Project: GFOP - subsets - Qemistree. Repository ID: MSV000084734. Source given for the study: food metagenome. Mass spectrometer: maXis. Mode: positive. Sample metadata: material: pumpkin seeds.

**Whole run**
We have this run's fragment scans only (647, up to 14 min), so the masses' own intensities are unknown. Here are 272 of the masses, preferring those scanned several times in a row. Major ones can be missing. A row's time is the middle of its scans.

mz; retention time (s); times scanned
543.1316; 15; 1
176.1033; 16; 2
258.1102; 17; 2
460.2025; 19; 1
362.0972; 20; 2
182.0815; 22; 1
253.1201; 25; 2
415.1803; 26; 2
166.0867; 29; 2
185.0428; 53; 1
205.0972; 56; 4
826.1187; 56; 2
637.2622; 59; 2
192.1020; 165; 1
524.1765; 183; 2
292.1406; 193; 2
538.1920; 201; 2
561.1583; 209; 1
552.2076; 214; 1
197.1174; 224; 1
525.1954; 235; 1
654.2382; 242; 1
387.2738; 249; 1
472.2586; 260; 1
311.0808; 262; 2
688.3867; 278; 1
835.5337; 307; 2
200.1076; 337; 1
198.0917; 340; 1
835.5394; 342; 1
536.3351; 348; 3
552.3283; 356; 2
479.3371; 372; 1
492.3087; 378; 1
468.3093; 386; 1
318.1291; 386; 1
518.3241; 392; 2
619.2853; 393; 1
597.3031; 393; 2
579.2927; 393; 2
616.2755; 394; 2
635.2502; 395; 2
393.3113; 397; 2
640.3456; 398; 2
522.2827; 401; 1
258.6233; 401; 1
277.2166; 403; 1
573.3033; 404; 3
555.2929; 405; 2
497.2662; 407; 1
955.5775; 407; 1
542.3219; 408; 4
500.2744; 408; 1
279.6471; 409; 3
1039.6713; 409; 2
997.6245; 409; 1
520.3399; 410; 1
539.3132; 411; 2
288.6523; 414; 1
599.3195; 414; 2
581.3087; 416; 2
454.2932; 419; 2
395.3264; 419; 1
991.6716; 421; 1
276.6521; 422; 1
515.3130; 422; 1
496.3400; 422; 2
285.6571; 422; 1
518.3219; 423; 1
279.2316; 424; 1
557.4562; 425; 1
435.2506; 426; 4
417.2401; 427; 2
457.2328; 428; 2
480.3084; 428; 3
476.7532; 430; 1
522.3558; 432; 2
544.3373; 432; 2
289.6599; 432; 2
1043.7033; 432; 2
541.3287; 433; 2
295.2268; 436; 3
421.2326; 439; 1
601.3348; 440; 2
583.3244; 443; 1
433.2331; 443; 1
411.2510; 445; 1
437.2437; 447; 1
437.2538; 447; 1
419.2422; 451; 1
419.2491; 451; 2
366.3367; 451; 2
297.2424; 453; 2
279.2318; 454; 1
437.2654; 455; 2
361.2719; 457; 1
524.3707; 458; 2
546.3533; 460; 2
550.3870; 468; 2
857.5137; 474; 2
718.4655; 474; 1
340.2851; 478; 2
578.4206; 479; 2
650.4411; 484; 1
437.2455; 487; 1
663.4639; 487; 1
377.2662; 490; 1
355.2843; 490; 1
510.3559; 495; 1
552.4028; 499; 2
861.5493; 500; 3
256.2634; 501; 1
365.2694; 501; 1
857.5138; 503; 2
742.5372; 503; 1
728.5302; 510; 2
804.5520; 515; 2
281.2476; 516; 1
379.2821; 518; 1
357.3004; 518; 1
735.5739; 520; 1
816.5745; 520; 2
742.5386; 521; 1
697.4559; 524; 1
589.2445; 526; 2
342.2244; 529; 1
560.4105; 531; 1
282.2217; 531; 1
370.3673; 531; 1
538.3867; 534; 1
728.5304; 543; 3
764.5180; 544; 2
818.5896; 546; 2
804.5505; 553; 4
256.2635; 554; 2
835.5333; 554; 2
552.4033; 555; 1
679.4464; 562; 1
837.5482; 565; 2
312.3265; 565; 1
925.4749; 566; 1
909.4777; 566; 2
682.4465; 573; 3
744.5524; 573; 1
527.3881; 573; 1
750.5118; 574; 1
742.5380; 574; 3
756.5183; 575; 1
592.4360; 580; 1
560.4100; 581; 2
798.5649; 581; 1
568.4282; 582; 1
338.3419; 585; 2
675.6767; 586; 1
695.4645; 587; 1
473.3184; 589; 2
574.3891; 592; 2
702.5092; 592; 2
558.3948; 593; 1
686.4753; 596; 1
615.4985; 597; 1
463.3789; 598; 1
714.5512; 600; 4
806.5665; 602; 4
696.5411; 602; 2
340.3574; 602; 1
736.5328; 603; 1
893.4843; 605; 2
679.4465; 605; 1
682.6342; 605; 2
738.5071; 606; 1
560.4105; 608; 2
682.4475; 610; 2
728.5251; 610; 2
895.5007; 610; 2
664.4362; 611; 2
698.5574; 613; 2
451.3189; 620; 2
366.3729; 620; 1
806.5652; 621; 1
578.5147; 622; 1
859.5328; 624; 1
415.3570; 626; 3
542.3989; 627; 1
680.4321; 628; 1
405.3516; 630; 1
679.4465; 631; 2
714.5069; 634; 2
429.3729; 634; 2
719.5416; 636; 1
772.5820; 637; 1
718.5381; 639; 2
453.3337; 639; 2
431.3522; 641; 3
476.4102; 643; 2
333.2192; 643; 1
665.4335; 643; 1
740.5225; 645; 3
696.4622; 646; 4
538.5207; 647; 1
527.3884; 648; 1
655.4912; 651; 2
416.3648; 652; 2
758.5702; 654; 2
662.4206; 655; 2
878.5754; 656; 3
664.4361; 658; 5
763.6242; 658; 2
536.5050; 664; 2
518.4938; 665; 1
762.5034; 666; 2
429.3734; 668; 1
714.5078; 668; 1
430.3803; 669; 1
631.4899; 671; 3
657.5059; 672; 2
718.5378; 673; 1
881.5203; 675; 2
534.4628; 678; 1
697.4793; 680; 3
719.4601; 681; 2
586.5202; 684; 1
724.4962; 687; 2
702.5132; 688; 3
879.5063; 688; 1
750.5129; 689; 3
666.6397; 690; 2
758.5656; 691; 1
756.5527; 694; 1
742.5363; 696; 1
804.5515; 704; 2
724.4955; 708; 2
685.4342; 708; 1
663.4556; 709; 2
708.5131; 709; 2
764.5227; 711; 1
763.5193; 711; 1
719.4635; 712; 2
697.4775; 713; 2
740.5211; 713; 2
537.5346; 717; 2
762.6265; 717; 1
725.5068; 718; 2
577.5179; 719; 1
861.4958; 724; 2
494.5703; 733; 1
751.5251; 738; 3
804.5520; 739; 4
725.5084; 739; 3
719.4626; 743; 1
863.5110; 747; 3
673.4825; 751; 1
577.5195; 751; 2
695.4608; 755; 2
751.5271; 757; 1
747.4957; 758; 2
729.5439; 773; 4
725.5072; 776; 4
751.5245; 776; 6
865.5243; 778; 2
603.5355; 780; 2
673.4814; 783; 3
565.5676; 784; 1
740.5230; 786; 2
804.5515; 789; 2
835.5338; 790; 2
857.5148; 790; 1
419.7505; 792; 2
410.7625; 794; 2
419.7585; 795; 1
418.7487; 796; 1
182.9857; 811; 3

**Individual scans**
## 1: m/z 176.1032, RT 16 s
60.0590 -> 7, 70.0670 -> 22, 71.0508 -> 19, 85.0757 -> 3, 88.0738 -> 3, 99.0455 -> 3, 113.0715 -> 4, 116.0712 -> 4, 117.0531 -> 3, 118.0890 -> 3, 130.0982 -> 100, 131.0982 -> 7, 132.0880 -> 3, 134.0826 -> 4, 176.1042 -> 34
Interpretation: Likely Citrulline, NC(=O)NCCCC(N)C(=O)O (C6H13N3O3, [M+H]+). A better scan would help confirm this.
Candidates for C6H13N3O3 [M+H]+, with the chance of each:
Citrulline, NC(=O)NCCCC(N)C(=O)O (0.88)
not listed (0.12)
Peak assignments:
113.0715: C5H9N2O+ (CH5NO2 lost)
130.0982: C5H12N3O+ (CH2O2 lost)
134.0826: C5H12NO3+ (CH2N2 lost)
176.1042: C6H14N3O3+ (precursor)

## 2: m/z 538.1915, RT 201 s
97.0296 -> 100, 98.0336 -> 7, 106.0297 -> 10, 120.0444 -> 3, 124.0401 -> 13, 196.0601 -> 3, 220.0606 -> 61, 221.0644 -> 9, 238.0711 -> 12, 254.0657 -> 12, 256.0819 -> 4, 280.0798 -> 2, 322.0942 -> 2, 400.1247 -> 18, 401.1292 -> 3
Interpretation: Tentatively O=C(OCC1(O)COC(OC2C(Oc3ccc(CCO)cc3)OC(CO)C(O)C2O)C1O)c1cccnc1 or a related isomer (C25H31NO12, [M+H]+). Likely class: Organooxygen compounds.
Peak assignments:
97.0296: C5H5O2+
106.0297: C6H4NO+
124.0401: C6H6NO2+
220.0606: C11H10NO4+
256.0819: C11H14NO6+
400.1247: C17H22NO10+

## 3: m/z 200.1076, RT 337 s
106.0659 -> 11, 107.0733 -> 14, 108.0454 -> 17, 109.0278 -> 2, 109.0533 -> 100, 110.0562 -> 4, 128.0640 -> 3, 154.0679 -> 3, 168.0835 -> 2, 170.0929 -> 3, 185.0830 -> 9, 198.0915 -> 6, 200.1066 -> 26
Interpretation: Tentatively 3-(4-methylanilino)phenol, Cc1ccc(Nc2cccc(O)c2)cc1 or a related isomer (C13H13NO, [M+H]+). Likely class: Benzene and substituted derivatives.
Peak assignments:
106.0659: C7H8N+ (C6H6O lost)
107.0733: C7H9N+•
108.0454: C6H6NO+ (C7H8 lost)
109.0533: C6H7NO+•
200.1066: C13H14NO+ (precursor)

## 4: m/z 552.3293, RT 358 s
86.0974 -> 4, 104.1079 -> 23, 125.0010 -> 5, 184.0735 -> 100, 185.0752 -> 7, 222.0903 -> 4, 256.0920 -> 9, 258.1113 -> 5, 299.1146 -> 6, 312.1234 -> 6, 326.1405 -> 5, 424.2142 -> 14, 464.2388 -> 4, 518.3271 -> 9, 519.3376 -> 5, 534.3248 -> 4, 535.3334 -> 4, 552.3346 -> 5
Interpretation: Tentatively the lipid LPC 18:2;O2 (C26H50NO9P, [M+H]+).
Peak assignments:
104.1079: C5H14NO+
125.0010: C2H6O4P+
184.0735: C5H15NO4P+
222.0903: C8H17NO4P+
258.1113: C8H21NO6P+
552.3346: C26H51NO9P+ (precursor)

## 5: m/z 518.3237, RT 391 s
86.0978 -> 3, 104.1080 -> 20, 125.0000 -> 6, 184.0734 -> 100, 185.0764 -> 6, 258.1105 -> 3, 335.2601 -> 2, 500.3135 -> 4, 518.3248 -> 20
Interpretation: lysophosphatidylcholine; LPC 18:3; C26H48NO7P; [M+H]+. The chain is known only by its carbons and double bonds.
Peak assignments:
104.1080: C5H14NO+
125.0000: C2H6O4P+
184.0734: C5H15NO4P+
518.3248: C26H49NO7P+ (precursor)

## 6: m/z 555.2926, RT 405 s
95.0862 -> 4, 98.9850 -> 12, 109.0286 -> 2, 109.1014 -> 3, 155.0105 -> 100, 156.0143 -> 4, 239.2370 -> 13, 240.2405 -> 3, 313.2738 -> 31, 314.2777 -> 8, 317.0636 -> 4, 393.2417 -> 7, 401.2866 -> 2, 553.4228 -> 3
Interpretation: Likely the lipid LPI 16:0 (C25H49O12P, [M+H-H2O]+).
Peak assignments:
95.0862: C7H11+
98.9850: H4O4P+
155.0105: C3H8O5P+
393.2417: C19H38O6P+

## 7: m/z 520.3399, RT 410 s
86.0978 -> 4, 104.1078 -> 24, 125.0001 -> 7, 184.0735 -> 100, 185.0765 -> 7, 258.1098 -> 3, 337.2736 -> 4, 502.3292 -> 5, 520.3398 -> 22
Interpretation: Lipid: LPC 18:2 (C26H50NO7P, [M+H]+).
Peak assignments:
86.0978: C5H12N+
104.1078: C5H14NO+
125.0001: C2H6O4P+
184.0735: C5H15NO4P+
520.3398: C26H51NO7P+ (precursor)

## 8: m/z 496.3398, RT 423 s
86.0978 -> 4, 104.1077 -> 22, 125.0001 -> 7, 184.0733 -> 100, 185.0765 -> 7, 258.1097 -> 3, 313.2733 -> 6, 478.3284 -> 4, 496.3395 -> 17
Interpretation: [M+H]+ of LPC 16:0, C24H50NO7P (rule-based lipid annotation). The spectrum gives chain length, not branching or attachment site.
Peak assignments:
86.0978: C5H12N+
104.1077: C5H14NO+
125.0001: C2H6O4P+
184.0733: C5H15NO4P+
496.3395: C24H51NO7P+ (precursor)

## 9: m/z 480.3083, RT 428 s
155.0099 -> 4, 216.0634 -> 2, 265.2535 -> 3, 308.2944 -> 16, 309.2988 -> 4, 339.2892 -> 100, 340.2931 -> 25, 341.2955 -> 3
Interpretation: Level 3: LPE 18:1 | C23H46NO7P | [M+H]+.

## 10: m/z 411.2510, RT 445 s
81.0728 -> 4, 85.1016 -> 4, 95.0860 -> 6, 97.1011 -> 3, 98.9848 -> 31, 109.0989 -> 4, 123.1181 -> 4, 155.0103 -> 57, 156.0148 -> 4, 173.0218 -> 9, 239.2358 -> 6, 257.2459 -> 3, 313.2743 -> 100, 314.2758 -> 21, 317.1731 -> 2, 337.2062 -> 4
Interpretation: Likely the lipid LPA 16:0 (C19H39O7P, [M+H]+).
Peak assignments:
85.1016: C6H13+
95.0860: C7H11+
98.9848: H4O4P+
123.1181: C9H15+
155.0103: C3H8O5P+
173.0218: C3H10O6P+
313.2743: C19H37O3+ (H3PO4 lost)

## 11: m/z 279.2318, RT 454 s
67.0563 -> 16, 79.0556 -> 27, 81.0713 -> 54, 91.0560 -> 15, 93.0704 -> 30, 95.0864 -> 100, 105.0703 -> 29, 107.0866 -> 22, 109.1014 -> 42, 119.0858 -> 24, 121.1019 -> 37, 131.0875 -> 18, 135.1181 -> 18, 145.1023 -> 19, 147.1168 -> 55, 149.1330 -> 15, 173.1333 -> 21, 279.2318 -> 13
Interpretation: Likely the lipid FA 18:3 (C18H30O2, [M+H]+).
Peak assignments:
93.0704: C7H9+
95.0864: C7H11+
105.0703: C8H9+
107.0866: C8H11+
109.1014: C8H13+
119.0858: C9H11+
121.1019: C9H13+
135.1181: C10H15+
145.1023: C11H13+
147.1168: C11H15+
149.1330: C11H17+
279.2318: C18H31O2+ (precursor)

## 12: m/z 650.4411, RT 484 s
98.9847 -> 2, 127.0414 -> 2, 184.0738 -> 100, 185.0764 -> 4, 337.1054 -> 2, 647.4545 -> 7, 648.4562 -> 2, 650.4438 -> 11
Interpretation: Tentatively the lipid PC 25:1;O (C33H64NO9P, [M+H]+).
Peak assignments:
184.0738: C5H15NO4P+
650.4438: C33H65NO9P+ (precursor)

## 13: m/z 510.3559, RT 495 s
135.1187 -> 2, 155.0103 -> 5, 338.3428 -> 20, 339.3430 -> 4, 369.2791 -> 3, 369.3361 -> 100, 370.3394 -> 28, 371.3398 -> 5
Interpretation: Fragments are those of a lysophosphatidylethanolamine. Mass fits LPE 20:0, C25H52NO7P, as [M+H]+.
Peak assignments:
155.0103: C3H8O5P+
338.3428: C22H44NO+

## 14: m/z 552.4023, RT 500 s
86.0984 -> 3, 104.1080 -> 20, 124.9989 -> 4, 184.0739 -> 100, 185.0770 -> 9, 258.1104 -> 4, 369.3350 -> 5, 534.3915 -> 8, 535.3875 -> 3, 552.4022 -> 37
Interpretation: Fragments are those of a lysophosphatidylcholine. Mass fits LPC 20:0, C28H58NO7P, as [M+H]+.
Peak assignments:
104.1080: C5H14NO+
184.0739: C5H15NO4P+
552.4022: C28H59NO7P+ (precursor)

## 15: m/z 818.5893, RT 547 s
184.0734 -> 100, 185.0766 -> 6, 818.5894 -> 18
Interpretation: Likely the lipid PC 36:2;O2 (C44H84NO10P, [M+H]+).
Peak assignments:
184.0734: C5H15NO4P+
818.5894: C44H85NO10P+ (precursor)

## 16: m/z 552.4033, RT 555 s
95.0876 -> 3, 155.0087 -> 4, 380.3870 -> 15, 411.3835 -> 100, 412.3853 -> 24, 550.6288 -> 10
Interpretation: Lipid: LPE 23:0 (C28H58NO7P, [M+H]+).

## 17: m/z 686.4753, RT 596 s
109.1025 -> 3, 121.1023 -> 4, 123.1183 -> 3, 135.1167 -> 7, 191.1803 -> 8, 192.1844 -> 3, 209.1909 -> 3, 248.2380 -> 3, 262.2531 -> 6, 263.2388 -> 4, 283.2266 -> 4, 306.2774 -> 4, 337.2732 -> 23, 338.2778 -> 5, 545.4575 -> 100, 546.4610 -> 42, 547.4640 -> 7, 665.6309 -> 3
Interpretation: Fragments are those of a phosphatidylethanolamine. Mass fits PE 32:3, C37H68NO8P, as [M+H]+.
Peak assignments:
121.1023: C9H13+
135.1167: C10H15+
191.1803: C14H23+
545.4575: C35H61O4+

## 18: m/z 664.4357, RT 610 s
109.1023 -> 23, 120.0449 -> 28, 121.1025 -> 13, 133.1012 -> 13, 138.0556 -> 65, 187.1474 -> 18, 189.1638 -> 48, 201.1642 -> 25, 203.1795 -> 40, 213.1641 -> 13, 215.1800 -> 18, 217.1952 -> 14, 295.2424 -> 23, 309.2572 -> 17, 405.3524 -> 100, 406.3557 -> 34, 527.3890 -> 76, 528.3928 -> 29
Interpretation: Tentatively Zucchini factor B, CC1(COC(=O)c2ccccc2)CCC2(C)CCC3(C)C4=CCC5C(C)(CCC(OC(=O)c6ccc(N)cc6)C5(C)C)C4=CCC3(C)C2C1 or a related isomer (C44H57NO4, [M+H]+).
Candidates, with the chance of each:
Zucchini factor B, CC1(COC(=O)c2ccccc2)CCC2(C)CCC3(C)C4=CCC5C(C)(CCC(OC(=O)c6ccc(N)cc6)C5(C)C)C4=CCC3(C)C2C1 as [M+H]+ (0.31)
7-Epizucchini factor A, CC1(COC(=O)c2ccccc2)CCC2(C)CCC3(C)C4=C(CCC3(C)C2C1)C1(C)CCC(OC(=O)c2ccc(N)cc2)C(C)(C)C1CC4O as [M+H-H2O]+ (0.05)
not listed (0.64)
Peak assignments:
109.1023: C8H13+
120.0449: C7H6NO+
121.1025: C9H13+
133.1012: C10H13+
138.0556: C7H8NO2+
189.1638: C14H21+
201.1642: C15H21+
203.1795: C15H23+
213.1641: C16H21+
215.1800: C16H23+
217.1952: C16H25+
405.3524: C30H45+

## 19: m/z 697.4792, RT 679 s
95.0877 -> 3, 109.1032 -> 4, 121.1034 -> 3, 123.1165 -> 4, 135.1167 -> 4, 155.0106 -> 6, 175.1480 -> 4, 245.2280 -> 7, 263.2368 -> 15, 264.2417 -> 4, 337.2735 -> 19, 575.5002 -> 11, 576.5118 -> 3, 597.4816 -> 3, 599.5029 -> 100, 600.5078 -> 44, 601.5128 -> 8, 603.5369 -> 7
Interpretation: Likely CCCCCCC=CCCCCCCCC(=O)OC(COC(=O)CCCCCCCCCCCCCCC)COP(=O)(O)OCC or a close isomer (C37H71O8P, [M+Na]+). A better scan would help confirm this.
Candidates for C37H71O8P [M+Na]+, with the chance of each:
CCCCCCC=CCCCCCCCC(=O)OC(COC(=O)CCCCCCCCCCCCCCC)COP(=O)(O)OCC (0.39)
CCCCCCCCC=CCCCCCCCC(=O)OC(COC(=O)CCCCCCCCCCCCC)COP(=O)(O)OCC (0.05)
CCCCC=CCCCCCCCC(=O)OC(COC(=O)CCCCCCCCCCCCCCCCC)COP(=O)(O)OCC (0.04)
CCCCCC=CCCCCCCCC(=O)OC(COC(=O)CCCCCCCCCCCCCCCC)COP(=O)(O)OCC (0.03)
not listed (0.49)
Peak assignments:
123.1165: C9H15+
245.2280: C18H29+
263.2368: C16H32NaO+
337.2735: C19H38NaO3+
599.5029: C37H68NaO4+ (H3PO4 lost)

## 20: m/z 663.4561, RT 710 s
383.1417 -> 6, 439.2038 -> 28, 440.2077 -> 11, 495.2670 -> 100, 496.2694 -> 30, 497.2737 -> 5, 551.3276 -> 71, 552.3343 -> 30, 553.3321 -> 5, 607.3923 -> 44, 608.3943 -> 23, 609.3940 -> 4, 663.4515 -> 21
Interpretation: [M+H]+ of Tris(2,4-di-tert-butylphenyl)phosphate (C42H63O4P); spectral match. CC(C)(C)c1ccc(OP(=O)(Oc2ccc(C(C)(C)C)cc2C(C)(C)C)Oc2ccc(C(C)(C)C)cc2C(C)(C)C)c(C(C)(C)C)c1. Class: Organic acids and derivatives / Organic phosphoric acids and derivatives.
Peak assignments:
383.1417: C22H24O4P+
495.2670: C30H40O4P+
607.3923: C38H56O4P+ (C4H8 lost)
663.4515: C42H64O4P+ (precursor)

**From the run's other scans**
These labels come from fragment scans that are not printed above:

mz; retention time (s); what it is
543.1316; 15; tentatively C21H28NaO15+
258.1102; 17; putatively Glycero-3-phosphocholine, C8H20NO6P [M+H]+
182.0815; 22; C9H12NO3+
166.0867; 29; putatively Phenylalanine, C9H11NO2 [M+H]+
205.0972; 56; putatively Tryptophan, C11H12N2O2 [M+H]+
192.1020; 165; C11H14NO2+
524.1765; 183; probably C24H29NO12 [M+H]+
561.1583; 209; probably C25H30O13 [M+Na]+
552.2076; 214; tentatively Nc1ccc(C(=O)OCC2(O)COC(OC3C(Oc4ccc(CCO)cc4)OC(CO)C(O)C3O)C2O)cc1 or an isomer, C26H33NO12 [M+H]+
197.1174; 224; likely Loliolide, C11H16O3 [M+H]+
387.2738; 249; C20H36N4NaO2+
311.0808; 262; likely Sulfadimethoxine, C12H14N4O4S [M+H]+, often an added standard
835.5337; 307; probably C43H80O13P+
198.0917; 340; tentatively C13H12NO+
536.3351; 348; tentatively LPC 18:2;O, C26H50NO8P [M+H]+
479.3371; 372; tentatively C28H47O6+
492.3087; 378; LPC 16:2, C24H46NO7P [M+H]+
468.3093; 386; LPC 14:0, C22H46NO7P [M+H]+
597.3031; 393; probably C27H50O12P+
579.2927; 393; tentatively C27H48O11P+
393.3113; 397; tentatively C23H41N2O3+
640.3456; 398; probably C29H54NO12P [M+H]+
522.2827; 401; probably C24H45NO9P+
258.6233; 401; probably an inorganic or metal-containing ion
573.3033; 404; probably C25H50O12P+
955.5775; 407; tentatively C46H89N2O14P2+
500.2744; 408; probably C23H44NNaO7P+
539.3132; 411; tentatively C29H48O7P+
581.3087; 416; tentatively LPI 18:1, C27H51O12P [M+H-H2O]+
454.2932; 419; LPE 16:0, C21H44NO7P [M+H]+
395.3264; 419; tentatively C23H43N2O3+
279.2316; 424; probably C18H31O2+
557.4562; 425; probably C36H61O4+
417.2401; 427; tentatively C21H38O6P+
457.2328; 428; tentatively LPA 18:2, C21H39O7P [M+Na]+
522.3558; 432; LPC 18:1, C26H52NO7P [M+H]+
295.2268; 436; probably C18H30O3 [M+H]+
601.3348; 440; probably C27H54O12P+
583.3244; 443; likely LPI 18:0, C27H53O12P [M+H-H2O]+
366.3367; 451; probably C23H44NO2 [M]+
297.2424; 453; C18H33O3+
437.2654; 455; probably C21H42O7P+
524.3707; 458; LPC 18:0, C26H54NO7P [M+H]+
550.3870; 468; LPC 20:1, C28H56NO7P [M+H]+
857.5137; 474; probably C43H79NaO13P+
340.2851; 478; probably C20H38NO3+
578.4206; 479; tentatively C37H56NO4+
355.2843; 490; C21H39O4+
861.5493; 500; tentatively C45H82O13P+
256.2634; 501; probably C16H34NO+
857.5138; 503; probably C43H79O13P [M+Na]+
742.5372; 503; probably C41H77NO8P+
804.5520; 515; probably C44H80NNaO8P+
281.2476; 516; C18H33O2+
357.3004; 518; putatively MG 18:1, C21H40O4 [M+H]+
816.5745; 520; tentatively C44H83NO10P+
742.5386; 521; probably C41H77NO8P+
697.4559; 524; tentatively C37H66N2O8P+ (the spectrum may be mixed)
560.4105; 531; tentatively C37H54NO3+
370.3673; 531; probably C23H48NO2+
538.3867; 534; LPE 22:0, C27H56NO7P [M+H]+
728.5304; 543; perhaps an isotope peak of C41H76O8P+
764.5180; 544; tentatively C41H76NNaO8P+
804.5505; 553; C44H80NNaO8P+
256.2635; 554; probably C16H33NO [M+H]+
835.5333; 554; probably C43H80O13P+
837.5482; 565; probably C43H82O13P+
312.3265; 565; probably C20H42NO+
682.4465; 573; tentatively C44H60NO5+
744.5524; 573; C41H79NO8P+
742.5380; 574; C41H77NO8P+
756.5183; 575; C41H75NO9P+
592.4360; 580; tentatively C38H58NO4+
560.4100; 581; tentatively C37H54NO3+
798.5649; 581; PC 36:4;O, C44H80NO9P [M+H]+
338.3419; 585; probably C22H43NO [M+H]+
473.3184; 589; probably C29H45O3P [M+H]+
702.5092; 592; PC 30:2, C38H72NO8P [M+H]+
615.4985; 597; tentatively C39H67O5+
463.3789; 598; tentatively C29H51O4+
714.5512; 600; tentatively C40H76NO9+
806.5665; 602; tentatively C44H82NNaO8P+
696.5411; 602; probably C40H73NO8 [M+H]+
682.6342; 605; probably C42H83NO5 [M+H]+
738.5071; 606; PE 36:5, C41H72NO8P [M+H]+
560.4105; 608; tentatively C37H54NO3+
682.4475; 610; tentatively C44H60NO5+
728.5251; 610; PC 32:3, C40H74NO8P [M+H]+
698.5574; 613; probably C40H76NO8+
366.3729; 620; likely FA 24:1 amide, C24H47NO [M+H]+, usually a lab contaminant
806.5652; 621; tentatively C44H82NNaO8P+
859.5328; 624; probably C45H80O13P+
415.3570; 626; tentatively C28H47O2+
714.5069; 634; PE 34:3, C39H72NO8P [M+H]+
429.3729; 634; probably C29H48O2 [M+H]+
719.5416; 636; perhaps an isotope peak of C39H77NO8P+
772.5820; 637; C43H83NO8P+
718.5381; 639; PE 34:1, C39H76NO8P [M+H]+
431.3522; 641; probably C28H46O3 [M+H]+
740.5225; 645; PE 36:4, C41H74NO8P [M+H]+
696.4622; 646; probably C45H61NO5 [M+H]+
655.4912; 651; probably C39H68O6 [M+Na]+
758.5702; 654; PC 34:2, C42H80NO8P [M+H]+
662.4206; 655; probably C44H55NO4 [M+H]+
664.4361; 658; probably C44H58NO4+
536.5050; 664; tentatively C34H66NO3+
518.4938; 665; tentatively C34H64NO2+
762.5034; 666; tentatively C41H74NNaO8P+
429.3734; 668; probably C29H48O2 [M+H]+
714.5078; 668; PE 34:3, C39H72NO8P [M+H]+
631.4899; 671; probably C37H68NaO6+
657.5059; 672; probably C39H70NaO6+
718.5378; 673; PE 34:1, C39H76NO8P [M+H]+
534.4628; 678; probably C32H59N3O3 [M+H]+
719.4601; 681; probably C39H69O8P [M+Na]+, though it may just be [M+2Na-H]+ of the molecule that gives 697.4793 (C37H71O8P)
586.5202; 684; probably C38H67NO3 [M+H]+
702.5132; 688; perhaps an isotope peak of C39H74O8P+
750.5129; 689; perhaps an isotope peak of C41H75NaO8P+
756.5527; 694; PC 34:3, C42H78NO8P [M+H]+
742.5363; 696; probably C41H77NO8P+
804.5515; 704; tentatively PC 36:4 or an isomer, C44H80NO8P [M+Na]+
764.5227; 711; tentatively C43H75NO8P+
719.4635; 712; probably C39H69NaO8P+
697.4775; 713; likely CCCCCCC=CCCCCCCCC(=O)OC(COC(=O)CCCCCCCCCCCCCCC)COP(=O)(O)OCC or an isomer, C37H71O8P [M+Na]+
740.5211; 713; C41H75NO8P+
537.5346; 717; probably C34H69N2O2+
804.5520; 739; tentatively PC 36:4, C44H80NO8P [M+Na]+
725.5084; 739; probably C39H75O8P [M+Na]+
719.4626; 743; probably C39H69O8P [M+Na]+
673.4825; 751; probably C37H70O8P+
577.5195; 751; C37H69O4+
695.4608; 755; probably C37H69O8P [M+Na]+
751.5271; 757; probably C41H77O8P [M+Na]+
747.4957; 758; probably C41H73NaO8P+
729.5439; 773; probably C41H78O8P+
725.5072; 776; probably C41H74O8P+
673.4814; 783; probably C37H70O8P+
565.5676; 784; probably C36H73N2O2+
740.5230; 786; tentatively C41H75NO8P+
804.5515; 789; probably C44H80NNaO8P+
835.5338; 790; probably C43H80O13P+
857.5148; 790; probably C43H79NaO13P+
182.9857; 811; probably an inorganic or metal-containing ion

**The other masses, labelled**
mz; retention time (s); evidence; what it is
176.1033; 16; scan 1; likely Citrulline, C6H13N3O3 [M+H]+
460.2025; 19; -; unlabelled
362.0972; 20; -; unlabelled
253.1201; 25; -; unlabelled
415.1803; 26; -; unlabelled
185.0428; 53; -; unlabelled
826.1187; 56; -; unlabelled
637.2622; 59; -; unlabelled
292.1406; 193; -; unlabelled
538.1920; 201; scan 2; tentatively O=C(OCC1(O)COC(OC2C(Oc3ccc(CCO)cc3)OC(CO)C(O)C2O)C1O)c1cccnc1 or an isomer, C25H31NO12 [M+H]+
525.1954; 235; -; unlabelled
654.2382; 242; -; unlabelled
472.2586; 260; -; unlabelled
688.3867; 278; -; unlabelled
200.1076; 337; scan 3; tentatively 3-(4-methylanilino)phenol or an isomer, C13H13NO [M+H]+
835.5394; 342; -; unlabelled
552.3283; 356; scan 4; tentatively LPC 18:2;O2, C26H50NO9P [M+H]+
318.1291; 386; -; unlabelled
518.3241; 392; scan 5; LPC 18:3, C26H48NO7P [M+H]+
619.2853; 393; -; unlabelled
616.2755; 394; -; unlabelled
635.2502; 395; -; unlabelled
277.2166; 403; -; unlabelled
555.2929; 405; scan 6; likely LPI 16:0, C25H49O12P [M+H-H2O]+
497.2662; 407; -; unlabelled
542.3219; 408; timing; probably [M+Na]+ of the molecule that gives 520.3399 (LPC 18:2)
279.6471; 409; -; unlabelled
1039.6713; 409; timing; probably [2M+H]+ of the molecule that gives 520.3399 (LPC 18:2)
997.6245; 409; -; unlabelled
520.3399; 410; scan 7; LPC 18:2, C26H50NO7P [M+H]+
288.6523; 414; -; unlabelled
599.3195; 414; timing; probably [M+H]+ of the molecule that gives 581.3087 (tentatively LPI 18:1)
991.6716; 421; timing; probably [2M+H]+ of the molecule that gives 496.3400 (LPC 16:0)
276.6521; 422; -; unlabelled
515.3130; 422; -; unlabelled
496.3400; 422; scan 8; LPC 16:0, C24H50NO7P [M+H]+
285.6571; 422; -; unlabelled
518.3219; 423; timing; probably [M+Na]+ of the molecule that gives 496.3400 (LPC 16:0)
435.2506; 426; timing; probably [M+H]+ of the molecule that gives 457.2328 (tentatively LPA 18:2)
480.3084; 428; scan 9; LPE 18:1, C23H46NO7P [M+H]+
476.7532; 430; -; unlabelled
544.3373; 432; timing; probably [M+Na]+ of the molecule that gives 522.3558 (LPC 18:1)
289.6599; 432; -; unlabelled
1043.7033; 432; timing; probably [2M+H]+ of the molecule that gives 522.3558 (LPC 18:1)
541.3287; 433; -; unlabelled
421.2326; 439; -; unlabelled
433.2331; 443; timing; probably [M+Na]+ of the molecule that gives 411.2510 (likely LPA 16:0)
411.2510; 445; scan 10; likely LPA 16:0, C19H39O7P [M+H]+
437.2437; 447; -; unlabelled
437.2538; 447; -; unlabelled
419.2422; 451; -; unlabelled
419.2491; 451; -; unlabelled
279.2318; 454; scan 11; likely FA 18:3, C18H30O2 [M+H]+
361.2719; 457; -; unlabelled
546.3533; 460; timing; probably [M+Na]+ of the molecule that gives 524.3707 (LPC 18:0)
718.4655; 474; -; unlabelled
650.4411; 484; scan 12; tentatively PC 25:1;O, C33H64NO9P [M+H]+
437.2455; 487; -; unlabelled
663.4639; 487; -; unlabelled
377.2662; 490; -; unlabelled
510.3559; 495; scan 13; LPE 20:0, C25H52NO7P [M+H]+
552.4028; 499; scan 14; LPC 20:0, C28H58NO7P [M+H]+
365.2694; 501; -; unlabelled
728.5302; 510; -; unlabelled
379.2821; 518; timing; probably [M+Na]+ of the molecule that gives 357.3004 (putatively MG 18:1)
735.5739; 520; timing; probably [2M+Na]+ of the molecule that gives 357.3004 (putatively MG 18:1)
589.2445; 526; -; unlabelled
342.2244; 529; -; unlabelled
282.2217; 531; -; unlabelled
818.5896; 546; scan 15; likely PC 36:2;O2, C44H84NO10P [M+H]+
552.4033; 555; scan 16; LPE 23:0, C28H58NO7P [M+H]+
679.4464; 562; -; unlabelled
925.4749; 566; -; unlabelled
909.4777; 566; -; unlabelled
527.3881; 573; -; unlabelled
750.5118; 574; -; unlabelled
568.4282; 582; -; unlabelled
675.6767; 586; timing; probably [2M+H]+ of the molecule that gives 338.3419 (C22H43NO)
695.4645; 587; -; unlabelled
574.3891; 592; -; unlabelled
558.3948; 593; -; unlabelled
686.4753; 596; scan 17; PE 32:3, C37H68NO8P [M+H]+
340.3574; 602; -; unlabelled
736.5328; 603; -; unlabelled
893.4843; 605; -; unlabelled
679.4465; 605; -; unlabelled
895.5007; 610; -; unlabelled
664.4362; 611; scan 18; tentatively Zucchini factor B or an isomer, C44H57NO4 [M+H]+
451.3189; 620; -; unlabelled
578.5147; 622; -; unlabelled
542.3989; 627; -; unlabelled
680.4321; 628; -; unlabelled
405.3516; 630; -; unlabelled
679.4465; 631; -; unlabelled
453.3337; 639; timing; probably [M+Na]+ of the molecule that gives 431.3522 (C28H46O3)
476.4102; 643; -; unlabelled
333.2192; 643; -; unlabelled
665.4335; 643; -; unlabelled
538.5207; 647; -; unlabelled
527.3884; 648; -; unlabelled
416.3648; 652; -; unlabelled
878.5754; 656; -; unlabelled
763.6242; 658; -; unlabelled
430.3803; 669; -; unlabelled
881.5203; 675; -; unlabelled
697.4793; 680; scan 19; likely CCCCCCC=CCCCCCCCC(=O)OC(COC(=O)CCCCCCCCCCCCCCC)COP(=O)(O)OCC or an isomer, C37H71O8P [M+Na]+
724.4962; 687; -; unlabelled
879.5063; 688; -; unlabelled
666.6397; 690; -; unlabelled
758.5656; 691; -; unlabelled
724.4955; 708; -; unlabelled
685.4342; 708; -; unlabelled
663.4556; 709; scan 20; putatively Tris(2,4-di-tert-butylphenyl)phosphate, C42H63O4P [M+H]+, usually a lab contaminant
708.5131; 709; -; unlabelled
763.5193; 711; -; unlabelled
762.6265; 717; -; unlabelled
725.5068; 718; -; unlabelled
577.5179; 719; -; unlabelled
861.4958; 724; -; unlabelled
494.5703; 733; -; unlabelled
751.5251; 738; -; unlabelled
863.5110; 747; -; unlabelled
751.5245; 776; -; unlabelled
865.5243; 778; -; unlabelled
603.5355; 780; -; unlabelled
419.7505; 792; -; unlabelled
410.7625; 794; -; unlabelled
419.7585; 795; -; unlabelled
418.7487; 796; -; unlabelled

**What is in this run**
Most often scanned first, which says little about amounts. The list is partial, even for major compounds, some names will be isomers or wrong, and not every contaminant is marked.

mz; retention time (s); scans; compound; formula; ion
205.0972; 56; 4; putatively Tryptophan; C11H12N2O2; [M+H]+
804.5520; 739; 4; tentatively PC 36:4; C44H80NO8P; [M+Na]+
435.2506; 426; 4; tentatively LPA 18:2; C21H39O7P; probably [M+H]+
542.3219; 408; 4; LPC 18:2; C26H50NO7P; probably [M+Na]+
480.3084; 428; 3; LPE 18:1; C23H46NO7P; [M+H]+
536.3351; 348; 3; tentatively LPC 18:2;O; C26H50NO8P; [M+H]+
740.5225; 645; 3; PE 36:4; C41H74NO8P; [M+H]+
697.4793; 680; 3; likely CCCCCCC=CCCCCCCCC(=O)OC(COC(=O)CCCCCCCCCCCCCCC)COP(=O)(O)OCC or an isomer; C37H71O8P; [M+Na]+
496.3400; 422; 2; LPC 16:0; C24H50NO7P; [M+H]+
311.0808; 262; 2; likely Sulfadimethoxine, often an added standard; C12H14N4O4S; [M+H]+
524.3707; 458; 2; LPC 18:0; C26H54NO7P; [M+H]+
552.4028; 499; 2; LPC 20:0; C28H58NO7P; [M+H]+
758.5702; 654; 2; PC 34:2; C42H80NO8P; [M+H]+
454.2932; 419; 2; LPE 16:0; C21H44NO7P; [M+H]+
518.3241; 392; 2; LPC 18:3; C26H48NO7P; [M+H]+
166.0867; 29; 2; putatively Phenylalanine; C9H11NO2; [M+H]+
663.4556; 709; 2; putatively Tris(2,4-di-tert-butylphenyl)phosphate, usually a lab contaminant; C42H63O4P; [M+H]+
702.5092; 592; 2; PC 30:2; C38H72NO8P; [M+H]+
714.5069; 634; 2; PE 34:3; C39H72NO8P; [M+H]+
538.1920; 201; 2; tentatively O=C(OCC1(O)COC(OC2C(Oc3ccc(CCO)cc3)OC(CO)C(O)C2O)C1O)c1cccnc1 or an isomer; C25H31NO12; [M+H]+
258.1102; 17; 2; putatively Glycero-3-phosphocholine; C8H20NO6P; [M+H]+
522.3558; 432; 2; LPC 18:1; C26H52NO7P; [M+H]+
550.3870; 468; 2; LPC 20:1; C28H56NO7P; [M+H]+
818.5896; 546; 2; likely PC 36:2;O2; C44H84NO10P; [M+H]+
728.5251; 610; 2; PC 32:3; C40H74NO8P; [M+H]+
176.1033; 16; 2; likely Citrulline; C6H13N3O3; [M+H]+
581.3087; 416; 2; tentatively LPI 18:1; C27H51O12P; [M+H-H2O]+
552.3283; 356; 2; tentatively LPC 18:2;O2; C26H50NO9P; [M+H]+
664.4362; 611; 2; tentatively Zucchini factor B or an isomer; C44H57NO4; [M+H]+
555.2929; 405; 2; likely LPI 16:0; C25H49O12P; [M+H-H2O]+
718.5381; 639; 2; PE 34:1; C39H76NO8P; [M+H]+
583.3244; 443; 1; likely LPI 18:0; C27H53O12P; [M+H-H2O]+
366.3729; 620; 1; likely FA 24:1 amide, usually a lab contaminant; C24H47NO; [M+H]+
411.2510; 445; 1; likely LPA 16:0; C19H39O7P; [M+H]+
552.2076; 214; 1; tentatively Nc1ccc(C(=O)OCC2(O)COC(OC3C(Oc4ccc(CCO)cc4)OC(CO)C(O)C3O)C2O)cc1 or an isomer; C26H33NO12; [M+H]+
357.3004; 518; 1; putatively MG 18:1; C21H40O4; [M+H]+
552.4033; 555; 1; LPE 23:0; C28H58NO7P; [M+H]+
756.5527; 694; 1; PC 34:3; C42H78NO8P; [M+H]+
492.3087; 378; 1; LPC 16:2; C24H46NO7P; [M+H]+
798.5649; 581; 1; PC 36:4;O; C44H80NO9P; [M+H]+
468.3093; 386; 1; LPC 14:0; C22H46NO7P; [M+H]+
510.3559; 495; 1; LPE 20:0; C25H52NO7P; [M+H]+
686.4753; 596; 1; PE 32:3; C37H68NO8P; [M+H]+
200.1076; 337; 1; tentatively 3-(4-methylanilino)phenol or an isomer; C13H13NO; [M+H]+
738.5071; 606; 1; PE 36:5; C41H72NO8P; [M+H]+
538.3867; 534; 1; LPE 22:0; C27H56NO7P; [M+H]+
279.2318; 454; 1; likely FA 18:3; C18H30O2; [M+H]+
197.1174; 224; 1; likely Loliolide; C11H16O3; [M+H]+
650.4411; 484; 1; tentatively PC 25:1;O; C33H64NO9P; [M+H]+